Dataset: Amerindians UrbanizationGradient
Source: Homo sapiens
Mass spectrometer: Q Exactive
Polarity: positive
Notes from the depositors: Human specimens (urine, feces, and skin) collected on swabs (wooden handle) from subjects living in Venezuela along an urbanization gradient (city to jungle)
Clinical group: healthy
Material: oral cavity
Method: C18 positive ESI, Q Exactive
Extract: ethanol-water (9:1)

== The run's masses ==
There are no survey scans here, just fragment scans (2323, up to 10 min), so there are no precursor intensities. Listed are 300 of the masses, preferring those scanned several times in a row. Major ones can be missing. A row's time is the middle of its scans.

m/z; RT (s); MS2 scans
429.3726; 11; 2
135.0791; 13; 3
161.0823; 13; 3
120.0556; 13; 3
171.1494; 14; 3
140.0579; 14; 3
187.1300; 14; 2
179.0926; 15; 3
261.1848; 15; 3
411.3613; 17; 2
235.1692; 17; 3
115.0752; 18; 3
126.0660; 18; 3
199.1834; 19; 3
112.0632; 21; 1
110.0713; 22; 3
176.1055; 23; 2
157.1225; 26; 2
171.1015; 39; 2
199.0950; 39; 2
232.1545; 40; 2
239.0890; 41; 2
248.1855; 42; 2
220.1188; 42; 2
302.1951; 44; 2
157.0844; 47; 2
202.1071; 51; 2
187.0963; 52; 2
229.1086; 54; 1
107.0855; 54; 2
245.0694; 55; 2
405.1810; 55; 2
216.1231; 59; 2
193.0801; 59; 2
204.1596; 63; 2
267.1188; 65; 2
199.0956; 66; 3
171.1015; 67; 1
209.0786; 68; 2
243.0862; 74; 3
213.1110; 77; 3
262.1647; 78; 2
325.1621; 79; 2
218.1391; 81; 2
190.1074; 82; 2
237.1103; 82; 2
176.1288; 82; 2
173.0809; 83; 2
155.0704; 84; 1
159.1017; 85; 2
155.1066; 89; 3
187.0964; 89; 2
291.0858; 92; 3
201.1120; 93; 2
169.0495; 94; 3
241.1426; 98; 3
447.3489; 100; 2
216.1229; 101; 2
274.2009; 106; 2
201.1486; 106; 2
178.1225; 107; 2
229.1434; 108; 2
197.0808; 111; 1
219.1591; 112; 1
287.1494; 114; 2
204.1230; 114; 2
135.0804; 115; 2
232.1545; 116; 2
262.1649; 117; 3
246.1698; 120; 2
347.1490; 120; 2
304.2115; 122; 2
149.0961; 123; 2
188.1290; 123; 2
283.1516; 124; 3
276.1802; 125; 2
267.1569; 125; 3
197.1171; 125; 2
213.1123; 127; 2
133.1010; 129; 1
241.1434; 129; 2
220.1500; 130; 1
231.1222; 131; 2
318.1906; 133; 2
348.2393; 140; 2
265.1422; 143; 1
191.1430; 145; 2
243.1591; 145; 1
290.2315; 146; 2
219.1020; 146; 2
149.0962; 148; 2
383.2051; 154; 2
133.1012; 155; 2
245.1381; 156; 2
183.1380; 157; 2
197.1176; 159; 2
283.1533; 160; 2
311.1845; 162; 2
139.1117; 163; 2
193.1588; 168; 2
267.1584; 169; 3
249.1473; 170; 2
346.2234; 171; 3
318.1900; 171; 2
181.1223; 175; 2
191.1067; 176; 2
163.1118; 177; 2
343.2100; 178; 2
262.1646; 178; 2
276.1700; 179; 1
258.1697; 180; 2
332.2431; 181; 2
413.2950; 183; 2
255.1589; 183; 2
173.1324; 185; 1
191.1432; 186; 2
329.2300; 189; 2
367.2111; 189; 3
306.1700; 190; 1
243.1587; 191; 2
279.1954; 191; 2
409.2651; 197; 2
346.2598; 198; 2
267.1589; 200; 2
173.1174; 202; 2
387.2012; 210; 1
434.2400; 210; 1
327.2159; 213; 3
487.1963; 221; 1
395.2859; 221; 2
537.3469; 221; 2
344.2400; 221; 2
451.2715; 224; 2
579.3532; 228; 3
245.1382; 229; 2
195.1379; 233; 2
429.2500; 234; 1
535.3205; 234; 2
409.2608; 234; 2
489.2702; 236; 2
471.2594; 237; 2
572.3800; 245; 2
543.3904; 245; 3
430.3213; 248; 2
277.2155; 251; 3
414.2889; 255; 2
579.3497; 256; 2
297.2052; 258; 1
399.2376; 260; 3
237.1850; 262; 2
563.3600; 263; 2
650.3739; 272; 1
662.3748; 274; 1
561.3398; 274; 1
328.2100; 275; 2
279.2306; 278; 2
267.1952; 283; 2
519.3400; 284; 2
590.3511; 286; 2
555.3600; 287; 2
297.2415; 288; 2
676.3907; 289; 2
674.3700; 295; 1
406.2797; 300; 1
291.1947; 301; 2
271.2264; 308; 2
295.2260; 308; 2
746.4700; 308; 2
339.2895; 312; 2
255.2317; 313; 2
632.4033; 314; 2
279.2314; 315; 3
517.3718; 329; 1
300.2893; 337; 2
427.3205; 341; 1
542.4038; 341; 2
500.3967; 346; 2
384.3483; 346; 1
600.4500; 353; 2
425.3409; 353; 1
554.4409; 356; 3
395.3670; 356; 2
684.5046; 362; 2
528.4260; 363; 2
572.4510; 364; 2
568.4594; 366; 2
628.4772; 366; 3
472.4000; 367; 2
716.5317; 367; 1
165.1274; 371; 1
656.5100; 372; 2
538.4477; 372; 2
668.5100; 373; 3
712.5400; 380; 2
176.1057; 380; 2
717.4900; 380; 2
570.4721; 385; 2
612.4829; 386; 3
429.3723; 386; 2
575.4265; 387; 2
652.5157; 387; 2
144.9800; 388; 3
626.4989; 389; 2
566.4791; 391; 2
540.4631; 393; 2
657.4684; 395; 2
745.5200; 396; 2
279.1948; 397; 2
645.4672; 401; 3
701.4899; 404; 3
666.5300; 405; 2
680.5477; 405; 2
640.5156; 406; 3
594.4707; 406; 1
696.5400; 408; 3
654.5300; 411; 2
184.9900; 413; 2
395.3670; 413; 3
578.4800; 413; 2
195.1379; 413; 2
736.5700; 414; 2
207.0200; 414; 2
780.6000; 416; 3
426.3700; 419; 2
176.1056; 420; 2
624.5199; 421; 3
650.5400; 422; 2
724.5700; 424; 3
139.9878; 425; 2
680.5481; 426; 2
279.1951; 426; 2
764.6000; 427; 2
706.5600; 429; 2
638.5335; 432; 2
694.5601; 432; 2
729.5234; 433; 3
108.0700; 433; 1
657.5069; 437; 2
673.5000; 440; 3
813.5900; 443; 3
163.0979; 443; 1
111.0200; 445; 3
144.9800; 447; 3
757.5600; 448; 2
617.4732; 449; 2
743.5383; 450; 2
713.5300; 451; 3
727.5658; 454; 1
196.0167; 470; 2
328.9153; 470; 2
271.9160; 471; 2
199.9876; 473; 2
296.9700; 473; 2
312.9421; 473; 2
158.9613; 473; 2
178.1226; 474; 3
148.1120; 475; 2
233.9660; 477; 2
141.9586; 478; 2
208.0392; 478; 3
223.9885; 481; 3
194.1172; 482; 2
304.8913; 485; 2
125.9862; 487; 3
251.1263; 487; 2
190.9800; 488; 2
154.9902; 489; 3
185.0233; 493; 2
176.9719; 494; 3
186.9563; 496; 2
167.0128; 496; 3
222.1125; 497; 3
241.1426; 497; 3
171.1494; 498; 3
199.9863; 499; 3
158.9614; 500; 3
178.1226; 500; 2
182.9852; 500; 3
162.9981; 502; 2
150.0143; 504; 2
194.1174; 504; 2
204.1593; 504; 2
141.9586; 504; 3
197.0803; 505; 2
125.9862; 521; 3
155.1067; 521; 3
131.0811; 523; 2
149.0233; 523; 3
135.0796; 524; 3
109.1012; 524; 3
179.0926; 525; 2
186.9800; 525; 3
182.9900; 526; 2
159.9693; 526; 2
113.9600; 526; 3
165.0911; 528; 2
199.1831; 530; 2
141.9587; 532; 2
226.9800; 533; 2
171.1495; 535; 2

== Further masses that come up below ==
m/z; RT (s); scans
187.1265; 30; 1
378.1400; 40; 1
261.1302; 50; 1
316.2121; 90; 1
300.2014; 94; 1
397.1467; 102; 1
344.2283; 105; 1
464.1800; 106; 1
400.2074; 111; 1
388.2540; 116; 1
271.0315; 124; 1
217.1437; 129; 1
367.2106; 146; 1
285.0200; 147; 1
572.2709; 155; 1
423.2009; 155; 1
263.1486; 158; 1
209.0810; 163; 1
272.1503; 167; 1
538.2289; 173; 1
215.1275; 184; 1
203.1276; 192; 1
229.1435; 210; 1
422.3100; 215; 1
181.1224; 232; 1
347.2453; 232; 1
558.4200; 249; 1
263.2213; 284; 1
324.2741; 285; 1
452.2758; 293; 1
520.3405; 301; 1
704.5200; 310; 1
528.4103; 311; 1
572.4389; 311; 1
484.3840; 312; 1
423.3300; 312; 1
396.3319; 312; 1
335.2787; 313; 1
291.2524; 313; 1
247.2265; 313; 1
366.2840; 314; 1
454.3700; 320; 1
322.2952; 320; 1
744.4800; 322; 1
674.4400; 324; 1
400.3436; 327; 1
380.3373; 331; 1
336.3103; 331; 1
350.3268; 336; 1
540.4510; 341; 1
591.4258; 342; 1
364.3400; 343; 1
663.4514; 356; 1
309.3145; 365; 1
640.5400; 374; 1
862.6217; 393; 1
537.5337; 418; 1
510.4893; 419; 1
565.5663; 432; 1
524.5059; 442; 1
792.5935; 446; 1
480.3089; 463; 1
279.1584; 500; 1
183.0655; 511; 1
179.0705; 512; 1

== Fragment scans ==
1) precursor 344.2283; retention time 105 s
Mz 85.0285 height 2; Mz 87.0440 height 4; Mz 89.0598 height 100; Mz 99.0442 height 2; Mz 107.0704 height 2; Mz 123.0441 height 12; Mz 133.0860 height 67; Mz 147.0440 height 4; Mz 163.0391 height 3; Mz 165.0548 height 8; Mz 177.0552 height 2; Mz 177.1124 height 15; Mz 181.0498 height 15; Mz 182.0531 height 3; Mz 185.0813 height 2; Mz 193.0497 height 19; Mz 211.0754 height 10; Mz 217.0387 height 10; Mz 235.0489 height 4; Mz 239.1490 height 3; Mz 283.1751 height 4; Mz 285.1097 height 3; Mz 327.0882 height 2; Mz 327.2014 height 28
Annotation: Likely heptaethylene glycol, OCCOCCOCCOCCOCCOCCOCCO (C14H30O8, [M+NH4]+).
Chance of each structure for C14H30O8 [M+NH4]+:
  heptaethylene glycol, OCCOCCOCCOCCOCCOCCOCCO, p=0.80
  other, p=0.20
Peak assignments:
  89.0598 C4H9O2+
  123.0441 C7H7O2+
  165.0548 C9H9O3+
  177.1124 C8H17O4+
  327.2014 C14H31O8+

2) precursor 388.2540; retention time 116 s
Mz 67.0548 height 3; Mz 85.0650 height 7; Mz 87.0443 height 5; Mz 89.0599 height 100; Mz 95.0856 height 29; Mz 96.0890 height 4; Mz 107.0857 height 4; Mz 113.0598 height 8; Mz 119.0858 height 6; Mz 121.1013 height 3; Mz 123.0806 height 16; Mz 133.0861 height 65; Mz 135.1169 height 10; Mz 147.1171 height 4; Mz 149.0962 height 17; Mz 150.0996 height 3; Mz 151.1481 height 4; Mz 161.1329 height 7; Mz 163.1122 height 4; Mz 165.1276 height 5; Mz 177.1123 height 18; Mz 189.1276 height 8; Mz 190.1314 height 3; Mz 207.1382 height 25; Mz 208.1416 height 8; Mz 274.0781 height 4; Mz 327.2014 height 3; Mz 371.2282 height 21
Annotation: Likely Octaethylene glycol, OCCOCCOCCOCCOCCOCCOCCOCCO (C16H34O9, [M+NH4]+).
Chance of each structure for C16H34O9 [M+NH4]+:
  Octaethylene glycol, OCCOCCOCCOCCOCCOCCOCCOCCO, p=0.83
  other, p=0.17
Peak assignments:
  85.0650 C5H9O+
  87.0443 C4H7O2+
  89.0599 C4H9O2+
  95.0856 C7H11+
  113.0598 C6H9O2+
  119.0858 C9H11+
  135.1169 C10H15+
  147.1171 C11H15+
  161.1329 C12H17+
  163.1122 C11H15O+
  165.1276 C11H17O+
  177.1123 C8H17O4+
  189.1276 C13H17O+
  207.1382 C13H19O2+
  371.2282 C16H35O9+

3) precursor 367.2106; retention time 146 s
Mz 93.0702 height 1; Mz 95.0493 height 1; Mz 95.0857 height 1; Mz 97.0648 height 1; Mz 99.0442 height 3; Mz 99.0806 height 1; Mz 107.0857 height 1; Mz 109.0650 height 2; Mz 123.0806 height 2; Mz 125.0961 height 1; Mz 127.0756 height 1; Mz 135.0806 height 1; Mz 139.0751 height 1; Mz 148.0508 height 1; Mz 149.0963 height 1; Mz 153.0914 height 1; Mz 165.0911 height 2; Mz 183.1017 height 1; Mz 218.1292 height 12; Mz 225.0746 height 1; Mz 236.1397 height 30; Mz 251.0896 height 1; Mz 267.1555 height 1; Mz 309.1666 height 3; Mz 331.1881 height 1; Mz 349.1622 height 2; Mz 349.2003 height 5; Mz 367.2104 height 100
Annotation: [M+Na]+ of C18H32O6; a weak lead is delta14-9-PhytoF, CCC(O)C=CC(O)C1CC(O)C(CCCCCCCC(=O)O)O1 or something close to it.
Chance of each structure for C18H32O6 [M+Na]+:
  delta14-9-PhytoF, CCC(O)C=CC(O)C1CC(O)C(CCCCCCCC(=O)O)O1, p=0.14
  delta10-13-PhytoF, CCC1OC(C(O)C=CC(O)CCCCCCCC(=O)O)CC1O, p=0.06
  delta14-10-PhytoF, CCC(O)C=CC1OC(C(O)CCCCCCCC(=O)O)CC1O, p=0.06
  FA 18:2+4O, CCC(O)C1CC(O)C(C=CC(O)CCCCCCCC(=O)O)O1, p=0.06
  CCC(O)C1CC(O)C(CC=CCC(O)CCCCCC(=O)O)O1, p=0.05
  other, p=0.63
Peak assignments:
  95.0493 C6H7O+
  99.0442 C5H7O2+
  107.0857 C8H11+
  109.0650 C7H9O+
  165.0911 C10H13O2+
  225.0746 C9H14NaO5+
  251.0896 C11H16NaO5+
  309.1666 C15H26NaO5+
  349.2003 C18H30NaO5+
  367.2104 C18H32NaO6+ precursor

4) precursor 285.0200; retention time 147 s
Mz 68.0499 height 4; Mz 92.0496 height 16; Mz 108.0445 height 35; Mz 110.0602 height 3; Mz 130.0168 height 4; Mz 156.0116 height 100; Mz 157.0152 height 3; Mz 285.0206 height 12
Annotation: C10H9ClN4O2S, seen as [M+H]+. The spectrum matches Sulfachloropyridazine, Nc1ccc(S(=O)(=O)Nc2ccc(Cl)nn2)cc1 (MSI level 2). Alternative with the same formula: Sulfaclozine (Nc1ccc(S(=O)(=O)Nc2cncc(Cl)n2)cc1). Belongs to Benzenoids > Benzene and substituted derivatives.
Peak assignments:
  68.0499 C4H6N+
  92.0496 C6H6N+
  108.0445 C6H6NO+
  110.0602 C6H8NO+
  130.0168 C4H5ClN3+
  156.0116 C6H6NO2S+
  285.0206 C10H10ClN4O2S+ precursor

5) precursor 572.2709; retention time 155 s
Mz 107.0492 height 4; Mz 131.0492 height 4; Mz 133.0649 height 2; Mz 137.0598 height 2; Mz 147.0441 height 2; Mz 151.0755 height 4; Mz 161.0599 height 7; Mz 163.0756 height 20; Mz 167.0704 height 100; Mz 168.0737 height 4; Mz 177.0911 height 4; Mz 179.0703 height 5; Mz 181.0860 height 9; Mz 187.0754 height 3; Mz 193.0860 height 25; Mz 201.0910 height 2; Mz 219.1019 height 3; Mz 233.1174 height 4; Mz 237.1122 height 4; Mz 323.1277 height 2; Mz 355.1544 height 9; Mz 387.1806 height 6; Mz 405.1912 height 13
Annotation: [M+NH4]+ of C27H38O12; a weak lead is Ssioriside, COc1cc(CC(CO)C(COC2OCC(O)C(O)C2O)Cc2cc(OC)c(O)c(OC)c2)cc(OC)c1O or something close to it. Class: Lignan glycosides.
Peak assignments:
  131.0492 C9H7O+
  151.0755 C9H11O2+
  161.0599 C10H9O2+
  163.0756 C10H11O2+
  167.0704 C9H11O3+
  177.0911 C11H13O2+
  179.0703 C10H11O3+
  181.0860 C10H13O3+
  193.0860 C11H13O3+
  233.1174 C14H17O3+
  405.1912 C22H29O7+

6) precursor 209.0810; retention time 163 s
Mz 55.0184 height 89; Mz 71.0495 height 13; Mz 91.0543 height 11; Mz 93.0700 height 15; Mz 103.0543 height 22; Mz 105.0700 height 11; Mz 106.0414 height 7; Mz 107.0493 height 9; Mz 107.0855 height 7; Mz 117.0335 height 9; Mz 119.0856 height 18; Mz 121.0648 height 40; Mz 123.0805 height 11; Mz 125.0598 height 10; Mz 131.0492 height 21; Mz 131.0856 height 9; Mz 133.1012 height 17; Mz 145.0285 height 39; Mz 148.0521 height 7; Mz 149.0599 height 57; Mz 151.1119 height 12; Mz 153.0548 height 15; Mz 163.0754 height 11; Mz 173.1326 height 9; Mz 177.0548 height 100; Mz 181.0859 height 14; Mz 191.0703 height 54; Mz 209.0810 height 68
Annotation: Formula C11H12O4, ion [M+H]+. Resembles Sinapaldehyde (COc1cc(C=CC=O)cc(OC)c1O) but not peak for peak; possibly an isomer. (Phenols).
Peak assignments:
  55.0184 C3H3O+
  91.0543 C7H7+
  93.0700 C7H9+
  103.0543 C8H7+
  107.0493 C7H7O+
  117.0335 C8H5O+
  121.0648 C8H9O+
  131.0492 C9H7O+
  145.0285 C9H5O2+
  149.0599 C9H9O2+
  153.0548 C8H9O3+
  177.0548 C10H9O3+
  191.0703 C11H11O3+
  209.0810 C11H13O4+ precursor

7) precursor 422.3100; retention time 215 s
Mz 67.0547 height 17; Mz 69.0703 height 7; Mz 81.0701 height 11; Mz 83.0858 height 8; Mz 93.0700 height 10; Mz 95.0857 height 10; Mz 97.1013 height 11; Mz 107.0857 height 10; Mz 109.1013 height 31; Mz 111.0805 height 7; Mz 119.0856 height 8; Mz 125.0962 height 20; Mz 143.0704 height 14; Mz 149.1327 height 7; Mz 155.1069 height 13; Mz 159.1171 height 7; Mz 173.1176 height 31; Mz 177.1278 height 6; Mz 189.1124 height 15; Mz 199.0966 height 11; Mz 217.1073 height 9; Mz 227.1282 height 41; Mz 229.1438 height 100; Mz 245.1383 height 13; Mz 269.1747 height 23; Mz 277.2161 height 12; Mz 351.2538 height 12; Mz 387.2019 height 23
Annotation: Probably MG 18:1;O3, C21H40O7, as [M+NH4]+.
Peak assignments:
  67.0547 C5H7+
  69.0703 C5H9+
  81.0701 C6H9+
  83.0858 C6H11+
  93.0700 C7H9+
  95.0857 C7H11+
  97.1013 C7H13+
  107.0857 C8H11+
  109.1013 C8H13+
  111.0805 C7H11O+
  119.0856 C9H11+
  143.0704 C7H11O3+
  149.1327 C11H17+
  155.1069 C9H15O2+
  159.1171 C12H15+
  173.1176 C9H17O3+
  177.1278 C12H17O+
  189.1124 C9H17O4+
  199.0966 C10H15O4+
  217.1073 C10H17O5+
  227.1282 C12H19O4+
  229.1438 C12H21O4+
  277.2161 C18H29O2+
  351.2538 C21H35O4+

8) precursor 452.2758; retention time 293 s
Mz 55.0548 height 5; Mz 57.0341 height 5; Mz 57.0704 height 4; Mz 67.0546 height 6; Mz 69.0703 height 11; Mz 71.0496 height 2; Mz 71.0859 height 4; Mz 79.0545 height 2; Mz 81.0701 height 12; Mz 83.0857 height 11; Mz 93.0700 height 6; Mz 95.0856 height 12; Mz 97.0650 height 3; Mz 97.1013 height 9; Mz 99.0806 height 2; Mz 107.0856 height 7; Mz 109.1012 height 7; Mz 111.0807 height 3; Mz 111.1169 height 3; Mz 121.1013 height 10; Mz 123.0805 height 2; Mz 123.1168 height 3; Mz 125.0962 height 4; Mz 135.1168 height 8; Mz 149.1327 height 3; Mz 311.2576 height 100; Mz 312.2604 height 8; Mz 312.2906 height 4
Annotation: Level 3: LPE 16:1 | C21H42NO7P | [M+H]+.
Peak assignments:
  55.0548 C4H7+
  57.0341 C3H5O+
  57.0704 C4H9+
  67.0546 C5H7+
  69.0703 C5H9+
  81.0701 C6H9+
  83.0857 C6H11+
  93.0700 C7H9+
  95.0856 C7H11+
  97.1013 C7H13+
  107.0856 C8H11+
  109.1012 C8H13+
  135.1168 C10H15+
  311.2576 C19H35O3+
  312.2906 C19H38NO2+

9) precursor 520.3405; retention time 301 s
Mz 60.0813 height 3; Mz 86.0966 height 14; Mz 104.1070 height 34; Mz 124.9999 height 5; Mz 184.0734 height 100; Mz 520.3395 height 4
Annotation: Fragments are those of a lysophosphatidylcholine. Mass fits LPC 18:2, C26H50NO7P, as [M+H]+. Double-bond position and branching are not determined.
Peak assignments:
  86.0966 C5H12N+
  104.1070 C5H14NO+
  124.9999 C2H6O4P+
  184.0734 C5H15NO4P+
  520.3395 C26H51NO7P+ precursor

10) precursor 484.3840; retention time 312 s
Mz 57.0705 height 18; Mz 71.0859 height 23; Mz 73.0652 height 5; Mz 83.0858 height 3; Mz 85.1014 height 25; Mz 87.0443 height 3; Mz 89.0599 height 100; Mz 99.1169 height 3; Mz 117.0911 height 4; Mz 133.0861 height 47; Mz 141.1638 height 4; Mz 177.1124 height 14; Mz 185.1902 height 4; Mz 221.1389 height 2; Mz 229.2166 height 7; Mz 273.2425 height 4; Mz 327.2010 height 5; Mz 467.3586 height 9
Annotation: [M+NH4]+ of C24H50O8; a weak lead is CCCCCCCCCCOCCOCCOCCOCCOCCOCCOCCO or something close to it. Class: Organooxygen compounds.
Peak assignments:
  57.0705 C4H9+
  71.0859 C5H11+
  73.0652 C4H9O+
  85.1014 C6H13+
  89.0599 C4H9O2+
  117.0911 C6H13O2+
  177.1124 C8H17O4+
  185.1902 C12H25O+
  229.2166 C14H29O2+
  327.2010 C14H31O8+
  467.3586 C24H51O8+

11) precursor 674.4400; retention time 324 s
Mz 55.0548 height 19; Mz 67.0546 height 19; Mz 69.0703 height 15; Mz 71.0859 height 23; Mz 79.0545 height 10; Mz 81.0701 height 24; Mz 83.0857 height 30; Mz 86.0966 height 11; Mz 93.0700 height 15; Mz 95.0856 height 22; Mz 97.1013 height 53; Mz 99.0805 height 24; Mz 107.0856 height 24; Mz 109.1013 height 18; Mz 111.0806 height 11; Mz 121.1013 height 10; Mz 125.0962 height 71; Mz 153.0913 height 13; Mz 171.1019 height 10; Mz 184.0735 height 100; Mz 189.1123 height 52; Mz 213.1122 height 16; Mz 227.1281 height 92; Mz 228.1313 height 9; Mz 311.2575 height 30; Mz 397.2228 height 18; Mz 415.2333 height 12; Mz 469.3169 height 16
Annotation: A weak lead: PS O-29:3, C35H64NO9P, [M+H]+.
Peak assignments:
  55.0548 C4H7+
  67.0546 C5H7+
  69.0703 C5H9+
  71.0859 C5H11+
  79.0545 C6H7+
  81.0701 C6H9+
  83.0857 C6H11+
  86.0966 C5H12N+
  93.0700 C7H9+
  95.0856 C7H11+
  97.1013 C7H13+
  99.0805 C6H11O+
  107.0856 C8H11+
  109.1013 C8H13+
  111.0806 C7H11O+
  171.1019 C9H15O3+
  184.0735 C5H15NO4P+
  189.1123 C9H17O4+
  213.1122 C11H17O4+
  227.1281 C12H19O4+
  311.2575 C19H35O3+

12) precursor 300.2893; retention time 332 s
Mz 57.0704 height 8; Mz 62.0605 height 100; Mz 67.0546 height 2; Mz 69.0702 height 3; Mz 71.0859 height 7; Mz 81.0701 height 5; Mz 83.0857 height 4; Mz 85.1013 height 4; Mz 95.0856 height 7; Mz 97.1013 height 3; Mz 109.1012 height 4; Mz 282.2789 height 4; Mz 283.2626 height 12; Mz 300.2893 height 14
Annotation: [M+H]+, C18H37NO2, CCCCCCCCCCCCCCCC(=O)NCCO, Palmitoylethanolamide [level 2] Shorthand NAE 16:0. Chain isomers are possible. Class: Organic acids and derivatives > Carboximidic acids and derivatives.
Peak assignments:
  57.0704 C4H9+
  62.0605 C2H8NO+
  67.0546 C5H7+
  69.0702 C5H9+
  71.0859 C5H11+
  81.0701 C6H9+
  83.0857 C6H11+
  85.1013 C6H13+
  95.0856 C7H11+
  97.1013 C7H13+
  109.1012 C8H13+
  282.2789 C18H36NO+
  283.2626 C18H35O2+
  300.2893 C18H38NO2+ precursor

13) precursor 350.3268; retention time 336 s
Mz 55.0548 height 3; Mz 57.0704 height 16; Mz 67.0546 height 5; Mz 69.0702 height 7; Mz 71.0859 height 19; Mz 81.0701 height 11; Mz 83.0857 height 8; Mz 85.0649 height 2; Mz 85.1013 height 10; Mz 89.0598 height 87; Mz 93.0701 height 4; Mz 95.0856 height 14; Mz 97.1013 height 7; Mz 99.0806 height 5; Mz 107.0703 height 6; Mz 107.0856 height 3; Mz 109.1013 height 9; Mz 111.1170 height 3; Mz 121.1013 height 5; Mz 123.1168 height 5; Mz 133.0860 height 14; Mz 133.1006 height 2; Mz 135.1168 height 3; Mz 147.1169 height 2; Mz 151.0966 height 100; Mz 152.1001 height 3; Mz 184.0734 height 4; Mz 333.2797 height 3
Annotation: [M+NH4]+ of C19H40O4; a weak lead is 2-[2-(2-tridecoxyethoxy)ethoxy]ethanol, CCCCCCCCCCCCCOCCOCCOCCO or something close to it. Class: Organooxygen compounds.
Peak assignments:
  57.0704 C4H9+
  67.0546 C5H7+
  69.0702 C5H9+
  71.0859 C5H11+
  81.0701 C6H9+
  83.0857 C6H11+
  85.1013 C6H13+
  95.0856 C7H11+
  97.1013 C7H13+
  99.0806 C6H11O+
  107.0703 C4H11O3+
  109.1013 C8H13+
  123.1168 C9H15+
  151.0966 C6H15O4+

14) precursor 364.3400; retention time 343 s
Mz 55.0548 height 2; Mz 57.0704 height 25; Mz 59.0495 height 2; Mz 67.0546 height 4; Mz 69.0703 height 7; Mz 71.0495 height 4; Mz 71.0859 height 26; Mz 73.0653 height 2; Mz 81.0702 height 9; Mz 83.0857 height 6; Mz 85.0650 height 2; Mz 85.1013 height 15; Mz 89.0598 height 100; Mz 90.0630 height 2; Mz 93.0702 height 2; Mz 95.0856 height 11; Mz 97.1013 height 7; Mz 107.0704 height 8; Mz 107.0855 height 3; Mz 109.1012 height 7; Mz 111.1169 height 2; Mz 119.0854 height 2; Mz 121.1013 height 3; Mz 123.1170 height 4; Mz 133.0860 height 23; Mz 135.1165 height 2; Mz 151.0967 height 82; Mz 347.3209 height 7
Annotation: [M+NH4]+ of C20H42O4; a weak lead is 2-[2-(2-tetradecoxyethoxy)ethoxy]ethanol, CCCCCCCCCCCCCCOCCOCCOCCO or something close to it. Class: Organooxygen compounds.
Peak assignments:
  57.0704 C4H9+
  69.0703 C5H9+
  71.0859 C5H11+
  81.0702 C6H9+
  83.0857 C6H11+
  85.1013 C6H13+
  95.0856 C7H11+
  97.1013 C7H13+
  107.0704 C4H11O3+
  109.1012 C8H13+
  151.0967 C6H15O4+

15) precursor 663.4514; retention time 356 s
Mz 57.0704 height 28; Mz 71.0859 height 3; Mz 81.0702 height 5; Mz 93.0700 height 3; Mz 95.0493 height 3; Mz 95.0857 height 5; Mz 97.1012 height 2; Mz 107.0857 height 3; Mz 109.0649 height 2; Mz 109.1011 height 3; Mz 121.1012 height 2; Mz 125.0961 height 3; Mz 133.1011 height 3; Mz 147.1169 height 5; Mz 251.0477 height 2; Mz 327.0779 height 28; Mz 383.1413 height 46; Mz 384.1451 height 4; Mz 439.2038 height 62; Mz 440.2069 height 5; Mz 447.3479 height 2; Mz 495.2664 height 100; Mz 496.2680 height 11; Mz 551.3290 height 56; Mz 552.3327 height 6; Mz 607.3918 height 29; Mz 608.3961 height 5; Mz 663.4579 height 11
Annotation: Tentative: Tris(2,4-di-tert-butylphenyl)phosphate (C42H63O4P, [M+H]+), O(c1ccc(C(C)(C)C)cc1C(C)(C)C)P(=O)(Oc1ccc(C(C)(C)C)cc1C(C)(C)C)Oc1ccc(C(C)(C)C)cc1C(C)(C)C, or a close isomer. Class: Organic phosphoric acids and derivatives.
Peak assignments:
  327.0779 C18H16O4P+
  383.1413 C22H24O4P+
  439.2038 C26H32O4P+
  495.2664 C30H40O4P+
  551.3290 C34H48O4P+
  607.3918 C38H56O4P+
  663.4579 C42H64O4P+ precursor

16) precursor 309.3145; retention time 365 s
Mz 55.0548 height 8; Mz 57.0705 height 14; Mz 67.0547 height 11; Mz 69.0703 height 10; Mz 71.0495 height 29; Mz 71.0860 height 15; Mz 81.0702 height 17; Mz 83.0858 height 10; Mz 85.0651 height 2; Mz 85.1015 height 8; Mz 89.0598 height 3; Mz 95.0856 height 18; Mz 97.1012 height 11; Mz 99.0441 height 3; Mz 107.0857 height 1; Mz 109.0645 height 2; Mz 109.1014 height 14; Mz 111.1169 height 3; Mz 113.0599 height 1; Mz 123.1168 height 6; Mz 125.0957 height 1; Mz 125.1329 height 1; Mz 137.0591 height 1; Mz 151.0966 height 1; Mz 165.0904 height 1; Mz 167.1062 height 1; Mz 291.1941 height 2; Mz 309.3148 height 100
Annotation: A weak lead: FOH 21:2, C21H40O, [M+H]+.
Peak assignments:
  55.0548 C4H7+
  57.0705 C4H9+
  67.0547 C5H7+
  69.0703 C5H9+
  71.0495 C4H7O+
  71.0860 C5H11+
  81.0702 C6H9+
  83.0858 C6H11+
  85.0651 C5H9O+
  85.1015 C6H13+
  95.0856 C7H11+
  97.1012 C7H13+
  107.0857 C8H11+
  109.1014 C8H13+
  111.1169 C8H15+
  123.1168 C9H15+
  309.3148 C21H41O+ precursor

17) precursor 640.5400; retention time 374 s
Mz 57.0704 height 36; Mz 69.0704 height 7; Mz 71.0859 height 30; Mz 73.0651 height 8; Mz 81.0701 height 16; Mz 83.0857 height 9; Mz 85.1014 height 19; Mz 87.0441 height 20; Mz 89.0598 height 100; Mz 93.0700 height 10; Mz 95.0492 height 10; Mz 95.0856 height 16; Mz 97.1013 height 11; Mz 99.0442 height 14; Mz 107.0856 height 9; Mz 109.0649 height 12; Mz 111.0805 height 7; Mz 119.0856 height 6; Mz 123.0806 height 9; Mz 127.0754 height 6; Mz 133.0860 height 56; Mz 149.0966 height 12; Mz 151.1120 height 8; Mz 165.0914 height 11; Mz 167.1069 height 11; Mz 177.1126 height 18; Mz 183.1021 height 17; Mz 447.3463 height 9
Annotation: [M+NH4]+ of C34H70O9; a weak lead is CCCCCCCCCCCCCCCCCCOCCOCCOCCOCCOCCOCCOCCOCCO or something close to it. Class: Organooxygen compounds.
Peak assignments:
  57.0704 C4H9+
  69.0704 C5H9+
  71.0859 C5H11+
  73.0651 C4H9O+
  81.0701 C6H9+
  83.0857 C6H11+
  85.1014 C6H13+
  87.0441 C4H7O2+
  93.0700 C7H9+
  95.0492 C6H7O+
  95.0856 C7H11+
  97.1013 C7H13+
  99.0442 C5H7O2+
  107.0856 C8H11+
  109.0649 C7H9O+
  111.0805 C7H11O+
  119.0856 C9H11+
  127.0754 C7H11O2+
  151.1120 C10H15O+
  165.0914 C10H13O2+
  167.1069 C10H15O2+
  183.1021 C10H15O3+

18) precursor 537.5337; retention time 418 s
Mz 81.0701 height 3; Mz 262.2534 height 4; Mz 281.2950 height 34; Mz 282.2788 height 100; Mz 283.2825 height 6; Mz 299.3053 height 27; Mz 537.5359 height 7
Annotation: Likely N-[2-(hexadecanoylamino)ethyl]hexadecanamide, CCCCCCCCCCCCCCCC(=O)NCCNC(=O)CCCCCCCCCCCCCCC or a close isomer (C34H68N2O2, [M+H]+). Class: Fatty Acyls.
Peak assignments:
  281.2950 C18H37N2+
  282.2788 C18H36NO+
  299.3053 C18H39N2O+
  537.5359 C34H69N2O2+ precursor

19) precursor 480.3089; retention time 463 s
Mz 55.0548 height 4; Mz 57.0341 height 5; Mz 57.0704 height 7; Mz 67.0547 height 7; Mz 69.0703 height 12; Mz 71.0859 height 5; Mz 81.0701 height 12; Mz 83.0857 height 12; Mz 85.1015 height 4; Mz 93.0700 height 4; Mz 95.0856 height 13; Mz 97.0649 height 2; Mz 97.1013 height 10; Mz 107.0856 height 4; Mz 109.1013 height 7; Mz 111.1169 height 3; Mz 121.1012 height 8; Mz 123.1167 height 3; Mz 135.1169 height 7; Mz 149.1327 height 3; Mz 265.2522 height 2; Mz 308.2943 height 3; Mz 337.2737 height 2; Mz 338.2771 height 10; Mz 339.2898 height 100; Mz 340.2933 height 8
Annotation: Level 3: LPE 18:1 | C23H46NO7P | [M+H]+. Double-bond position and branching are not determined.
Peak assignments:
  55.0548 C4H7+
  57.0341 C3H5O+
  57.0704 C4H9+
  67.0547 C5H7+
  69.0703 C5H9+
  71.0859 C5H11+
  81.0701 C6H9+
  83.0857 C6H11+
  95.0856 C7H11+
  97.1013 C7H13+
  107.0856 C8H11+
  109.1013 C8H13+
  135.1169 C10H15+
  339.2898 C21H39O3+

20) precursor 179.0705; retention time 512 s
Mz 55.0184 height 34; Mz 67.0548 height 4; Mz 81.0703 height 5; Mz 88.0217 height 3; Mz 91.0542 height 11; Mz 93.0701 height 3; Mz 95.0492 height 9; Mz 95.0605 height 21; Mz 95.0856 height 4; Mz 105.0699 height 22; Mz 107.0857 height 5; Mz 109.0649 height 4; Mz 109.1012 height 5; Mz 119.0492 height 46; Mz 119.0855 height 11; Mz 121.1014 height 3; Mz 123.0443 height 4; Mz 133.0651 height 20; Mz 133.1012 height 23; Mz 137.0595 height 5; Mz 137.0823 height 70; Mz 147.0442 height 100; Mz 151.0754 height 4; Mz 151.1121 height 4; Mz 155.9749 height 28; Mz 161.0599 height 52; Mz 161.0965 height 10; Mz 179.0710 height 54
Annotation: Likely Coniferyl aldehyde, COc1cc(C=CC=O)ccc1O or a close isomer (C10H10O3, [M+H]+).
Chance of each structure for C10H10O3 [M+H]+:
  Coniferyl aldehyde, COc1cc(C=CC=O)ccc1O, p=0.22
  3-(3-hydroxy-4-methoxyphenyl)prop-2-enal, COc1ccc(C=CC=O)cc1O, p=0.07
  other, p=0.71
Peak assignments:
  55.0184 C3H3O+
  81.0703 C6H9+
  91.0542 C7H7+
  95.0492 C6H7O+
  95.0856 C7H11+
  105.0699 C8H9+
  107.0857 C8H11+
  119.0492 C8H7O+
  123.0443 C7H7O2+
  133.0651 C9H9O+
  137.0595 C8H9O2+
  147.0442 C9H7O2+
  161.0599 C10H9O2+
  179.0710 C10H11O3+ precursor

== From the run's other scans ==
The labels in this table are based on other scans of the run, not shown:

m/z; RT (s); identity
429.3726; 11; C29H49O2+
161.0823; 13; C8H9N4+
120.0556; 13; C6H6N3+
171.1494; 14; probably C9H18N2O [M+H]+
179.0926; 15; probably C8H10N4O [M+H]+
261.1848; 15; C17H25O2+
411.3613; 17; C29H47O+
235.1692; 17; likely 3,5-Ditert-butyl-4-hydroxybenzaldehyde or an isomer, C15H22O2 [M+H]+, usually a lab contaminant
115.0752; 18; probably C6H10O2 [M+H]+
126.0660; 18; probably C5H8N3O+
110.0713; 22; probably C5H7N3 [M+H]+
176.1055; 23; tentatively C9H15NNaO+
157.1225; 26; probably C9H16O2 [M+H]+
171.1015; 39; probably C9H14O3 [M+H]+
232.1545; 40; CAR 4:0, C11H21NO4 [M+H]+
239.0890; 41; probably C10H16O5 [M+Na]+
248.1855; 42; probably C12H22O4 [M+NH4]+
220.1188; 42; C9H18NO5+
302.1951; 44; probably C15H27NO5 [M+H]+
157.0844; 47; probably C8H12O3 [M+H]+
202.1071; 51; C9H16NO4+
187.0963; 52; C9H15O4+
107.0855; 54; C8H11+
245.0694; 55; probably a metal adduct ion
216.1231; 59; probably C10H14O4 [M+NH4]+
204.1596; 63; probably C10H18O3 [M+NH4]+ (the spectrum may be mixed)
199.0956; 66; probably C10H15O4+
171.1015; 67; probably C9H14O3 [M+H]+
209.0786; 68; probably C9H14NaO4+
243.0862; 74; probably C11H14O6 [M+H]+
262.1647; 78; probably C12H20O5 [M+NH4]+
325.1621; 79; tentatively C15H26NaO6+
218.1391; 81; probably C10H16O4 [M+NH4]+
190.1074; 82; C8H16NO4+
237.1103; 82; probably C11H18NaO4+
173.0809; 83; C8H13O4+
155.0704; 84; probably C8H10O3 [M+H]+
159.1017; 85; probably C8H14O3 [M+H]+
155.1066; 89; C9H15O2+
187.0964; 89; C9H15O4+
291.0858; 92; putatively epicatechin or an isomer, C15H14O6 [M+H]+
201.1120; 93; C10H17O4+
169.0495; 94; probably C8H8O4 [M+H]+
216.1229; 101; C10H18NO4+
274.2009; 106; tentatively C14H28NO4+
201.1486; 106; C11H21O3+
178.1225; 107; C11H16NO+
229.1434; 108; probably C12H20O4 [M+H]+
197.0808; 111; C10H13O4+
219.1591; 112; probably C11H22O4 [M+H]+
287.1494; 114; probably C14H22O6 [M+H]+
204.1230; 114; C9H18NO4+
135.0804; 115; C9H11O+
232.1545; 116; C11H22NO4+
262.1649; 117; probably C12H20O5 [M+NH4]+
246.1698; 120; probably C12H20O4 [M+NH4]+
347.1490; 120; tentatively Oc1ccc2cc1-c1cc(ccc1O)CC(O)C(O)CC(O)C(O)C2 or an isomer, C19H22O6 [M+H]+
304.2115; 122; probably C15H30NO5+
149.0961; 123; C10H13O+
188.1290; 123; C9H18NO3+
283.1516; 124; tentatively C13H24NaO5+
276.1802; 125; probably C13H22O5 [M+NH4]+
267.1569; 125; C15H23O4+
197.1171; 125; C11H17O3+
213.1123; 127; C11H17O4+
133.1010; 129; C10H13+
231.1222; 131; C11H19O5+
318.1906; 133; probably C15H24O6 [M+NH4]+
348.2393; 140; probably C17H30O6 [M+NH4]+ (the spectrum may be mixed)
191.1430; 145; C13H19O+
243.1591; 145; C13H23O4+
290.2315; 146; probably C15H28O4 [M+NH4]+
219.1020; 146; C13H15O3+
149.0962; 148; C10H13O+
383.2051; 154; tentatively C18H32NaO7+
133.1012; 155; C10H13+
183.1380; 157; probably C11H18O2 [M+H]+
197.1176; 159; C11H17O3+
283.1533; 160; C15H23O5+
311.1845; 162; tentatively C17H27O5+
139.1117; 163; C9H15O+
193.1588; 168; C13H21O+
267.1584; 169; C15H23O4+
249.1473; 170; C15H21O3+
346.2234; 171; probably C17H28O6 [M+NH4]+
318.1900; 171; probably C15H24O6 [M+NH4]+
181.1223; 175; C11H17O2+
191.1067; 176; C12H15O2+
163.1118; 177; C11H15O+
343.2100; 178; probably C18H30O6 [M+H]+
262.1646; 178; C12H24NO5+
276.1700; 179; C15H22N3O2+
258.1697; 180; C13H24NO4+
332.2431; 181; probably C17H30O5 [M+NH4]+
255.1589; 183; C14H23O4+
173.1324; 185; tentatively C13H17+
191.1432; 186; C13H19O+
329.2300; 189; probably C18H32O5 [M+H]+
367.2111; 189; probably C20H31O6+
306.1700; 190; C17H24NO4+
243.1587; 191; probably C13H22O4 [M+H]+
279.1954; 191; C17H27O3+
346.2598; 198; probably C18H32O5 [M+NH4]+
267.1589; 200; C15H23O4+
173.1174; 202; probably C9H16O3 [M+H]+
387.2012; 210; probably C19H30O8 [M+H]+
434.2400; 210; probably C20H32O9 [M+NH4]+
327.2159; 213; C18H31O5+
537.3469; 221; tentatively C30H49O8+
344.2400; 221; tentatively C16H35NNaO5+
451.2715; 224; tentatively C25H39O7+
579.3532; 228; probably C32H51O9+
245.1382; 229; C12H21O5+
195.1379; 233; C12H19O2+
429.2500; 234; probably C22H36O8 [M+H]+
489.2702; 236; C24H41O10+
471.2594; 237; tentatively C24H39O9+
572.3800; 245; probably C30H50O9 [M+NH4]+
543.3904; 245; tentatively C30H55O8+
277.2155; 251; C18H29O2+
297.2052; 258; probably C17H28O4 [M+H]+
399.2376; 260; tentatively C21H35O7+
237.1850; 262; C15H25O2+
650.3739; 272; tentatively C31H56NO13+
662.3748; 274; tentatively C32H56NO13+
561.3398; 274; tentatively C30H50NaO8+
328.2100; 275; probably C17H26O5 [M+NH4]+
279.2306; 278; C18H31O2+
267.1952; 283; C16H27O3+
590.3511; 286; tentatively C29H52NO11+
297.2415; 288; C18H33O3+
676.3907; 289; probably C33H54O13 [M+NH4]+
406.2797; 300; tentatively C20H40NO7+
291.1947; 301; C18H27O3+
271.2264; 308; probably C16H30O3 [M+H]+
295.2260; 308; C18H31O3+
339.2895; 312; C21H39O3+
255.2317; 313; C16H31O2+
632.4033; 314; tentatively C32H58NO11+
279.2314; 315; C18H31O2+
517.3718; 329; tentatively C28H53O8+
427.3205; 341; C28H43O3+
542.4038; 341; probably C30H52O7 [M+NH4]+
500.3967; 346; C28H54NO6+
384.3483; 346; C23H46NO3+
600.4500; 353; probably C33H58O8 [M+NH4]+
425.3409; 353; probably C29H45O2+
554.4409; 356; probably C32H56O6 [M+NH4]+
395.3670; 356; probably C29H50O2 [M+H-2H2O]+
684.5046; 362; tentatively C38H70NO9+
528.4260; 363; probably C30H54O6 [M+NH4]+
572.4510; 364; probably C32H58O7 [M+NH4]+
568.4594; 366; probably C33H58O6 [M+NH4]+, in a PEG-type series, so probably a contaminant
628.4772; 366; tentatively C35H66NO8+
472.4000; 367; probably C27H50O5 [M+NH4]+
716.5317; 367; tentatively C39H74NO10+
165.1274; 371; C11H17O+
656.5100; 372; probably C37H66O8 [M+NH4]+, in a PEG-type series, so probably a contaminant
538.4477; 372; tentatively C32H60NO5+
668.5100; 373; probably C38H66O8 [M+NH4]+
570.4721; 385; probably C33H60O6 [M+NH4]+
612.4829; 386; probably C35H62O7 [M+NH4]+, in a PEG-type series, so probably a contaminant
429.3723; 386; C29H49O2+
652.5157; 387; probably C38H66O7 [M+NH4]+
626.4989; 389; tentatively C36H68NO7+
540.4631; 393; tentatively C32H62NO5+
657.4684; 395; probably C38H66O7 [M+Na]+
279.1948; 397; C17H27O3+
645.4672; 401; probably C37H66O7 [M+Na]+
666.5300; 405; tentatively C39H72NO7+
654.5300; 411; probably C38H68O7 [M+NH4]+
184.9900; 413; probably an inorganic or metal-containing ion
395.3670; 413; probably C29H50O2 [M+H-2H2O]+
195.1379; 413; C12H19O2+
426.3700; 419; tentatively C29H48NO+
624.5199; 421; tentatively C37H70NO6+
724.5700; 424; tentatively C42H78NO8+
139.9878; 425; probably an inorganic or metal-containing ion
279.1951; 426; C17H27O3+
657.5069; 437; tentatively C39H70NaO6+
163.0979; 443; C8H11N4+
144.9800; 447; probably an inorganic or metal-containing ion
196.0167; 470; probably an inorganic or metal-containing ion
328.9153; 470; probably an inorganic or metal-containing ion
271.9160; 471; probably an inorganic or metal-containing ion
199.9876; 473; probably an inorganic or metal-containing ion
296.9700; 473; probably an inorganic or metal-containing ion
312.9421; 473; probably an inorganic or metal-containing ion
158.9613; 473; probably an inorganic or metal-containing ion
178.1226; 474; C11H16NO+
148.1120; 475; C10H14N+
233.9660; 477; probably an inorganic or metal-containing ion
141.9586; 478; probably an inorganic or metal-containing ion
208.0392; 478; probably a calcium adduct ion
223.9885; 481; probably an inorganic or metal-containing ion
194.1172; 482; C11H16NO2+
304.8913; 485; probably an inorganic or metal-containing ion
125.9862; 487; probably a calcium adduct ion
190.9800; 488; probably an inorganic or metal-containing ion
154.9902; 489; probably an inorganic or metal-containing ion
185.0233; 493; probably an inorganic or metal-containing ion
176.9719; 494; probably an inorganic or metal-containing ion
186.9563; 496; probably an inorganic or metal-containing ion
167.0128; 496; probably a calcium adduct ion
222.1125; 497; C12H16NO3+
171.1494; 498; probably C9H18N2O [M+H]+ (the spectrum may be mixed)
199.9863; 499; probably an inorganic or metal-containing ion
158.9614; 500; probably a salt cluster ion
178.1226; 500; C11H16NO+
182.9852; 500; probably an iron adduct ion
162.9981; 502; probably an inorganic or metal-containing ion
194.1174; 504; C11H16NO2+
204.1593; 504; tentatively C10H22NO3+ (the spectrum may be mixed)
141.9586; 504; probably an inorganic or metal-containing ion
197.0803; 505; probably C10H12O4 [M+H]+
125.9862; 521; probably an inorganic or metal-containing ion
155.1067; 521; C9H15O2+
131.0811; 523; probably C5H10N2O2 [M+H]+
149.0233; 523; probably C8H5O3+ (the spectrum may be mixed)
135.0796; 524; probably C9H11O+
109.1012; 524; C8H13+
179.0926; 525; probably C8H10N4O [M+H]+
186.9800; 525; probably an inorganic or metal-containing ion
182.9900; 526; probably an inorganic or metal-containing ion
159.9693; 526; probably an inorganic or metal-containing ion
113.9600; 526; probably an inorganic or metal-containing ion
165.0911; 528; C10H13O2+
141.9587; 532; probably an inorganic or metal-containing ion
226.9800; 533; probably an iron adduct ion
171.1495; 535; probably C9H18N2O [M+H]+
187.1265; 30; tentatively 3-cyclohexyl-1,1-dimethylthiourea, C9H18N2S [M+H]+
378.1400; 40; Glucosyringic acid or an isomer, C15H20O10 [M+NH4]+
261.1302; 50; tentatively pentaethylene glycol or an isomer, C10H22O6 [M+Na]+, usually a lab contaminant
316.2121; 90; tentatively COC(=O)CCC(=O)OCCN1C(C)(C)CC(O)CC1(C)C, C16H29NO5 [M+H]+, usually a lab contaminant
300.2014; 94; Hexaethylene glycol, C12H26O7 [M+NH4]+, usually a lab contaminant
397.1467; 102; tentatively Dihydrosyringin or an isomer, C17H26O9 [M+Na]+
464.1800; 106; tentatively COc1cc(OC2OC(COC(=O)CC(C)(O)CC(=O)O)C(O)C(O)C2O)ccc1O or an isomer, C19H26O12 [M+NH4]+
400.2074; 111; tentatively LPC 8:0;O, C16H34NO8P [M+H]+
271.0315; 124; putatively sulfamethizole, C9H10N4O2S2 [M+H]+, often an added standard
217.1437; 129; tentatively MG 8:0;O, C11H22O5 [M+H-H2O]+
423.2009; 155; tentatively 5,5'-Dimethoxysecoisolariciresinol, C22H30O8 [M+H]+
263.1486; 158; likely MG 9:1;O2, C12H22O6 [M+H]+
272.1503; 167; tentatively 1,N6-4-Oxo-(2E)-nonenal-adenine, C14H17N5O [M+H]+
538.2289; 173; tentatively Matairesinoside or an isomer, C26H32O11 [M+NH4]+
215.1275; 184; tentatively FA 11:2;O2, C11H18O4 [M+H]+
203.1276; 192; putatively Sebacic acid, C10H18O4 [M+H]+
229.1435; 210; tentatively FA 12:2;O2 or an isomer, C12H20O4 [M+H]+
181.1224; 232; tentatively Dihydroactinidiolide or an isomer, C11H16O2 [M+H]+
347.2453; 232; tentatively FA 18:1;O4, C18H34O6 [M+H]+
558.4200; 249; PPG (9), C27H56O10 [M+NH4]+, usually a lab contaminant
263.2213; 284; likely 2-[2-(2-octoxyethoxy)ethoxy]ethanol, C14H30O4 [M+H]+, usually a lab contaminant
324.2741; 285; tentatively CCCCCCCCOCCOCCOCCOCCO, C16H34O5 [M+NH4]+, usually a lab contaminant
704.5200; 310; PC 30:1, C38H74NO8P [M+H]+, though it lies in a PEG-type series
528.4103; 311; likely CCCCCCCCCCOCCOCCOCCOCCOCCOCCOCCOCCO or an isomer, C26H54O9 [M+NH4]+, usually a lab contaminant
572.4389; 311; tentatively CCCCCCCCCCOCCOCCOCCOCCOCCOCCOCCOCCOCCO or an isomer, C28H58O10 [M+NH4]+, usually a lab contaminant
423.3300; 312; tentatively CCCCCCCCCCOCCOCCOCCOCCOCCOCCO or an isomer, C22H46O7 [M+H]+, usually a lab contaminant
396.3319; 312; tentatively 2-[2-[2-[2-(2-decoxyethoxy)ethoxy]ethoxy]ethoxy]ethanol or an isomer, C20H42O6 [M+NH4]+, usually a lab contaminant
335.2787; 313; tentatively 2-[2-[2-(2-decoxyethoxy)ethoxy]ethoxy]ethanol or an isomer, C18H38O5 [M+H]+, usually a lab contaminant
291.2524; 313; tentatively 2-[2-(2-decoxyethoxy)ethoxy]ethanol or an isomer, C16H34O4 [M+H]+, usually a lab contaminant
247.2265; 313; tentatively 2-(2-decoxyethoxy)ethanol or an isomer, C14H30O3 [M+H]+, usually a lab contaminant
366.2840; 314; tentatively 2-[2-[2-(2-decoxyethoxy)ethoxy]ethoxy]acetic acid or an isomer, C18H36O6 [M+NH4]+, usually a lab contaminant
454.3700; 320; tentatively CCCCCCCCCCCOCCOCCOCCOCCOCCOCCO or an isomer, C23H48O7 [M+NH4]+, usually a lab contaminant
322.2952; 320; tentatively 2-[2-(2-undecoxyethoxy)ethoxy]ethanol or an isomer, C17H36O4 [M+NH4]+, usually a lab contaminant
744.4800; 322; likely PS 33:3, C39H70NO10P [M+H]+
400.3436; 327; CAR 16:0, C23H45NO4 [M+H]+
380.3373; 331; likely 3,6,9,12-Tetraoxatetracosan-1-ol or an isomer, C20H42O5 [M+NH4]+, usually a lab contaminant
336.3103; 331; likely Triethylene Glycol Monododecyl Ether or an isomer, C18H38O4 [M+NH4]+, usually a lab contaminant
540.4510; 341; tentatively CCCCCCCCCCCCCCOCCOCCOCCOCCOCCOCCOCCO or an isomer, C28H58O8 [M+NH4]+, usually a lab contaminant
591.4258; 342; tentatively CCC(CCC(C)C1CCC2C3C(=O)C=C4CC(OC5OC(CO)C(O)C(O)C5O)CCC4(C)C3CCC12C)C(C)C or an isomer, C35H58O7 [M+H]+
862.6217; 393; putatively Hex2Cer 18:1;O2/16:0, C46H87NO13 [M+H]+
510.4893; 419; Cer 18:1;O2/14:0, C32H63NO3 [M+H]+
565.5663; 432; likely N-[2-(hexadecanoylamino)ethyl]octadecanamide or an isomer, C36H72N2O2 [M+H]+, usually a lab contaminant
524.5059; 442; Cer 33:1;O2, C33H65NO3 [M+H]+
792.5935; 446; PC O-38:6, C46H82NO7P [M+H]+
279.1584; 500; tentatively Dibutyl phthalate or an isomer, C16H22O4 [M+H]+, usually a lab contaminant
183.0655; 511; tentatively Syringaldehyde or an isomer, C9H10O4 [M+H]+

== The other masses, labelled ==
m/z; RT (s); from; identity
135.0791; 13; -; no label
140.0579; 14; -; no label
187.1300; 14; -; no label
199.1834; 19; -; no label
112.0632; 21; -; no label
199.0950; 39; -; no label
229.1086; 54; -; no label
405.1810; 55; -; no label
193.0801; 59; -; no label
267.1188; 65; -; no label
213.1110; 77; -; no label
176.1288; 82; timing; probably [M+NH4]+ of the molecule that gives 159.1017 (C8H14O3)
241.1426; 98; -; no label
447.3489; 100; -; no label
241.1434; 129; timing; probably [M+H-H2O]+ of the molecule that gives 276.1802 (C13H22O5)
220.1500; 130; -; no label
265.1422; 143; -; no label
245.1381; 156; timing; probably [M+H-H2O]+ of the molecule that gives 263.1486 (likely MG 9:1;O2)
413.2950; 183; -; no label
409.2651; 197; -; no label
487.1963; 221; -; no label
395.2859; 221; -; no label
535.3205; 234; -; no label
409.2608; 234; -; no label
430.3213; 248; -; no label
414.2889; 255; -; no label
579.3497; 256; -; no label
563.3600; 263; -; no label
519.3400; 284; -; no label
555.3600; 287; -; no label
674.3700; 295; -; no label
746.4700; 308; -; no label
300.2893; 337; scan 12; putatively Palmitoylethanolamide or an isomer, C18H37NO2 [M+H]+
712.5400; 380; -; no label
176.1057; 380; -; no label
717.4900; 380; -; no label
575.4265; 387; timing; probably [M+Na]+ of the molecule that gives 570.4721 (C33H60O6)
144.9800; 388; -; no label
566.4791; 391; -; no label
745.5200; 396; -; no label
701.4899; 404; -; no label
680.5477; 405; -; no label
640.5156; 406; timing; probably [M+NH4]+ of the molecule that gives 645.4672 (C37H66O7)
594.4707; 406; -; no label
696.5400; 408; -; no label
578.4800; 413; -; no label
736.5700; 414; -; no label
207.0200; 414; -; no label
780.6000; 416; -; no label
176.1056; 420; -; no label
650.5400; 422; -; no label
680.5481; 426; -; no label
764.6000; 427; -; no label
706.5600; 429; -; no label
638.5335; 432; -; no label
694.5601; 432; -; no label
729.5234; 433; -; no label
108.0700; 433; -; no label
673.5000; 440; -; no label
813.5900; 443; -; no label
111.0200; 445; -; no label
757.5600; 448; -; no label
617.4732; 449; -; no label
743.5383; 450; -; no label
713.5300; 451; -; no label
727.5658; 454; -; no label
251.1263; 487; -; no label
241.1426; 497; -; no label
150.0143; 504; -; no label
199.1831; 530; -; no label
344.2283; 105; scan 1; likely heptaethylene glycol, C14H30O8 [M+NH4]+, usually a lab contaminant
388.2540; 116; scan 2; likely Octaethylene glycol, C16H34O9 [M+NH4]+, usually a lab contaminant
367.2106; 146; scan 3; tentatively delta14-9-PhytoF or an isomer, C18H32O6 [M+Na]+
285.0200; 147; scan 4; putatively Sulfachloropyridazine or an isomer, C10H9ClN4O2S [M+H]+, often an added standard
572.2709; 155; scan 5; tentatively Ssioriside or an isomer, C27H38O12 [M+NH4]+
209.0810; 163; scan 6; tentatively Sinapaldehyde or an isomer, C11H12O4 [M+H]+
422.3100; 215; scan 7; likely MG 18:1;O3, C21H40O7 [M+NH4]+
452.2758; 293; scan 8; LPE 16:1, C21H42NO7P [M+H]+
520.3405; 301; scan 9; LPC 18:2, C26H50NO7P [M+H]+
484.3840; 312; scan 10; tentatively CCCCCCCCCCOCCOCCOCCOCCOCCOCCOCCO or an isomer, C24H50O8 [M+NH4]+, usually a lab contaminant
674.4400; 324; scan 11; tentatively PS O-29:3, C35H64NO9P [M+H]+
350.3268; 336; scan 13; tentatively 2-[2-(2-tridecoxyethoxy)ethoxy]ethanol or an isomer, C19H40O4 [M+NH4]+, usually a lab contaminant
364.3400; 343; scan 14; tentatively 2-[2-(2-tetradecoxyethoxy)ethoxy]ethanol or an isomer, C20H42O4 [M+NH4]+, usually a lab contaminant
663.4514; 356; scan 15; tentatively Tris(2,4-di-tert-butylphenyl)phosphate or an isomer, C42H63O4P [M+H]+, usually a lab contaminant
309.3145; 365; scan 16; tentatively FOH 21:2, C21H40O [M+H]+
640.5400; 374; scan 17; tentatively CCCCCCCCCCCCCCCCCCOCCOCCOCCOCCOCCOCCOCCOCCO or an isomer, C34H70O9 [M+NH4]+, usually a lab contaminant
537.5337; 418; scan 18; likely N-[2-(hexadecanoylamino)ethyl]hexadecanamide or an isomer, C34H68N2O2 [M+H]+, usually a lab contaminant
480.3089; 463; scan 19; LPE 18:1, C23H46NO7P [M+H]+
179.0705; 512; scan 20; likely Coniferyl aldehyde or an isomer, C10H10O3 [M+H]+

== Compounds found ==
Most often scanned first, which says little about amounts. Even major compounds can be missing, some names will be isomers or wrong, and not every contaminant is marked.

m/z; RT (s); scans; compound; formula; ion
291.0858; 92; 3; putatively epicatechin or an isomer; C15H14O6; [M+H]+
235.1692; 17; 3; likely 3,5-Ditert-butyl-4-hydroxybenzaldehyde or an isomer, usually a lab contaminant; C15H22O2; [M+H]+
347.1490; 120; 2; tentatively Oc1ccc2cc1-c1cc(ccc1O)CC(O)C(O)CC(O)C(O)C2 or an isomer; C19H22O6; [M+H]+
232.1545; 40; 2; CAR 4:0; C11H21NO4; [M+H]+
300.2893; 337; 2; putatively Palmitoylethanolamide or an isomer; C18H37NO2; [M+H]+
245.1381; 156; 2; likely MG 9:1;O2; C12H22O6; probably [M+H-H2O]+
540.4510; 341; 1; tentatively CCCCCCCCCCCCCCOCCOCCOCCOCCOCCOCCOCCO or an isomer, usually a lab contaminant; C28H58O8; [M+NH4]+
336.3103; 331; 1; likely Triethylene Glycol Monododecyl Ether or an isomer, usually a lab contaminant; C18H38O4; [M+NH4]+
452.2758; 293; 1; LPE 16:1; C21H42NO7P; [M+H]+
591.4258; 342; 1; tentatively CCC(CCC(C)C1CCC2C3C(=O)C=C4CC(OC5OC(CO)C(O)C(O)C5O)CCC4(C)C3CCC12C)C(C)C or an isomer; C35H58O7; [M+H]+
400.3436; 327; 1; CAR 16:0; C23H45NO4; [M+H]+
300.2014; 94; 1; Hexaethylene glycol, usually a lab contaminant; C12H26O7; [M+NH4]+
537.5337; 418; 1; likely N-[2-(hexadecanoylamino)ethyl]hexadecanamide or an isomer, usually a lab contaminant; C34H68N2O2; [M+H]+
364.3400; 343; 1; tentatively 2-[2-(2-tetradecoxyethoxy)ethoxy]ethanol or an isomer, usually a lab contaminant; C20H42O4; [M+NH4]+
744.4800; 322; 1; likely PS 33:3; C39H70NO10P; [M+H]+
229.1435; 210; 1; tentatively FA 12:2;O2 or an isomer; C12H20O4; [M+H]+
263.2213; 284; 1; likely 2-[2-(2-octoxyethoxy)ethoxy]ethanol, usually a lab contaminant; C14H30O4; [M+H]+
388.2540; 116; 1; likely Octaethylene glycol, usually a lab contaminant; C16H34O9; [M+NH4]+
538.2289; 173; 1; tentatively Matairesinoside or an isomer; C26H32O11; [M+NH4]+
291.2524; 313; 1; tentatively 2-[2-(2-decoxyethoxy)ethoxy]ethanol or an isomer, usually a lab contaminant; C16H34O4; [M+H]+
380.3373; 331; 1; likely 3,6,9,12-Tetraoxatetracosan-1-ol or an isomer, usually a lab contaminant; C20H42O5; [M+NH4]+
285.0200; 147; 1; putatively Sulfachloropyridazine or an isomer, often an added standard; C10H9ClN4O2S; [M+H]+
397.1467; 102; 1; tentatively Dihydrosyringin or an isomer; C17H26O9; [M+Na]+
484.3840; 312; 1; tentatively CCCCCCCCCCOCCOCCOCCOCCOCCOCCOCCO or an isomer, usually a lab contaminant; C24H50O8; [M+NH4]+
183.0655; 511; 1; tentatively Syringaldehyde or an isomer; C9H10O4; [M+H]+
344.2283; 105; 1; likely heptaethylene glycol, usually a lab contaminant; C14H30O8; [M+NH4]+
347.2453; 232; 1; tentatively FA 18:1;O4; C18H34O6; [M+H]+
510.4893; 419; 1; Cer 18:1;O2/14:0; C32H63NO3; [M+H]+
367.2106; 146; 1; tentatively delta14-9-PhytoF or an isomer; C18H32O6; [M+Na]+
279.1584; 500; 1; tentatively Dibutyl phthalate or an isomer, usually a lab contaminant; C16H22O4; [M+H]+
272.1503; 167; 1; tentatively 1,N6-4-Oxo-(2E)-nonenal-adenine; C14H17N5O; [M+H]+
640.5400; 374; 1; tentatively CCCCCCCCCCCCCCCCCCOCCOCCOCCOCCOCCOCCOCCOCCO or an isomer, usually a lab contaminant; C34H70O9; [M+NH4]+
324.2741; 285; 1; tentatively CCCCCCCCOCCOCCOCCOCCO, usually a lab contaminant; C16H34O5; [M+NH4]+
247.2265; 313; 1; tentatively 2-(2-decoxyethoxy)ethanol or an isomer, usually a lab contaminant; C14H30O3; [M+H]+
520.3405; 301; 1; LPC 18:2; C26H50NO7P; [M+H]+
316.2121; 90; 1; tentatively COC(=O)CCC(=O)OCCN1C(C)(C)CC(O)CC1(C)C, usually a lab contaminant; C16H29NO5; [M+H]+
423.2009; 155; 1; tentatively 5,5'-Dimethoxysecoisolariciresinol; C22H30O8; [M+H]+
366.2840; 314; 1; tentatively 2-[2-[2-(2-decoxyethoxy)ethoxy]ethoxy]acetic acid or an isomer, usually a lab contaminant; C18H36O6; [M+NH4]+
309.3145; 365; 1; tentatively FOH 21:2; C21H40O; [M+H]+
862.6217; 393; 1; putatively Hex2Cer 18:1;O2/16:0; C46H87NO13; [M+H]+
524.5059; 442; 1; Cer 33:1;O2; C33H65NO3; [M+H]+
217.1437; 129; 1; tentatively MG 8:0;O; C11H22O5; [M+H-H2O]+
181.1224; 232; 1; tentatively Dihydroactinidiolide or an isomer; C11H16O2; [M+H]+
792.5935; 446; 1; PC O-38:6; C46H82NO7P; [M+H]+
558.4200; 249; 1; PPG (9), usually a lab contaminant; C27H56O10; [M+NH4]+
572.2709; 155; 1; tentatively Ssioriside or an isomer; C27H38O12; [M+NH4]+
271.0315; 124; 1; putatively sulfamethizole, often an added standard; C9H10N4O2S2; [M+H]+
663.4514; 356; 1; tentatively Tris(2,4-di-tert-butylphenyl)phosphate or an isomer, usually a lab contaminant; C42H63O4P; [M+H]+
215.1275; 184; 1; tentatively FA 11:2;O2; C11H18O4; [M+H]+
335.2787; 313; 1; tentatively 2-[2-[2-(2-decoxyethoxy)ethoxy]ethoxy]ethanol or an isomer, usually a lab contaminant; C18H38O5; [M+H]+
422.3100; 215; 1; likely MG 18:1;O3; C21H40O7; [M+NH4]+
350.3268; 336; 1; tentatively 2-[2-(2-tridecoxyethoxy)ethoxy]ethanol or an isomer, usually a lab contaminant; C19H40O4; [M+NH4]+
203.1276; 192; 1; putatively Sebacic acid; C10H18O4; [M+H]+
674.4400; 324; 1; tentatively PS O-29:3; C35H64NO9P; [M+H]+
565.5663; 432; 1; likely N-[2-(hexadecanoylamino)ethyl]octadecanamide or an isomer, usually a lab contaminant; C36H72N2O2; [M+H]+
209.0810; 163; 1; tentatively Sinapaldehyde or an isomer; C11H12O4; [M+H]+
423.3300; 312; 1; tentatively CCCCCCCCCCOCCOCCOCCOCCOCCOCCO or an isomer, usually a lab contaminant; C22H46O7; [M+H]+
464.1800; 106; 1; tentatively COc1cc(OC2OC(COC(=O)CC(C)(O)CC(=O)O)C(O)C(O)C2O)ccc1O or an isomer; C19H26O12; [M+NH4]+
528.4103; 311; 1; likely CCCCCCCCCCOCCOCCOCCOCCOCCOCCOCCOCCO or an isomer, usually a lab contaminant; C26H54O9; [M+NH4]+
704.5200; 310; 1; PC 30:1; C38H74NO8P; [M+H]+
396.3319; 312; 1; tentatively 2-[2-[2-[2-(2-decoxyethoxy)ethoxy]ethoxy]ethoxy]ethanol or an isomer, usually a lab contaminant; C20H42O6; [M+NH4]+
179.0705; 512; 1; likely Coniferyl aldehyde or an isomer; C10H10O3; [M+H]+
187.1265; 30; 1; tentatively 3-cyclohexyl-1,1-dimethylthiourea; C9H18N2S; [M+H]+
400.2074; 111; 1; tentatively LPC 8:0;O; C16H34NO8P; [M+H]+
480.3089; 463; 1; LPE 18:1; C23H46NO7P; [M+H]+
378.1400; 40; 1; Glucosyringic acid or an isomer; C15H20O10; [M+NH4]+
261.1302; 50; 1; tentatively pentaethylene glycol or an isomer, usually a lab contaminant; C10H22O6; [M+Na]+
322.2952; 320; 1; tentatively 2-[2-(2-undecoxyethoxy)ethoxy]ethanol or an isomer, usually a lab contaminant; C17H36O4; [M+NH4]+
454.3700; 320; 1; tentatively CCCCCCCCCCCOCCOCCOCCOCCOCCOCCO or an isomer, usually a lab contaminant; C23H48O7; [M+NH4]+
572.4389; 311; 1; tentatively CCCCCCCCCCOCCOCCOCCOCCOCCOCCOCCOCCOCCO or an isomer, usually a lab contaminant; C28H58O10; [M+NH4]+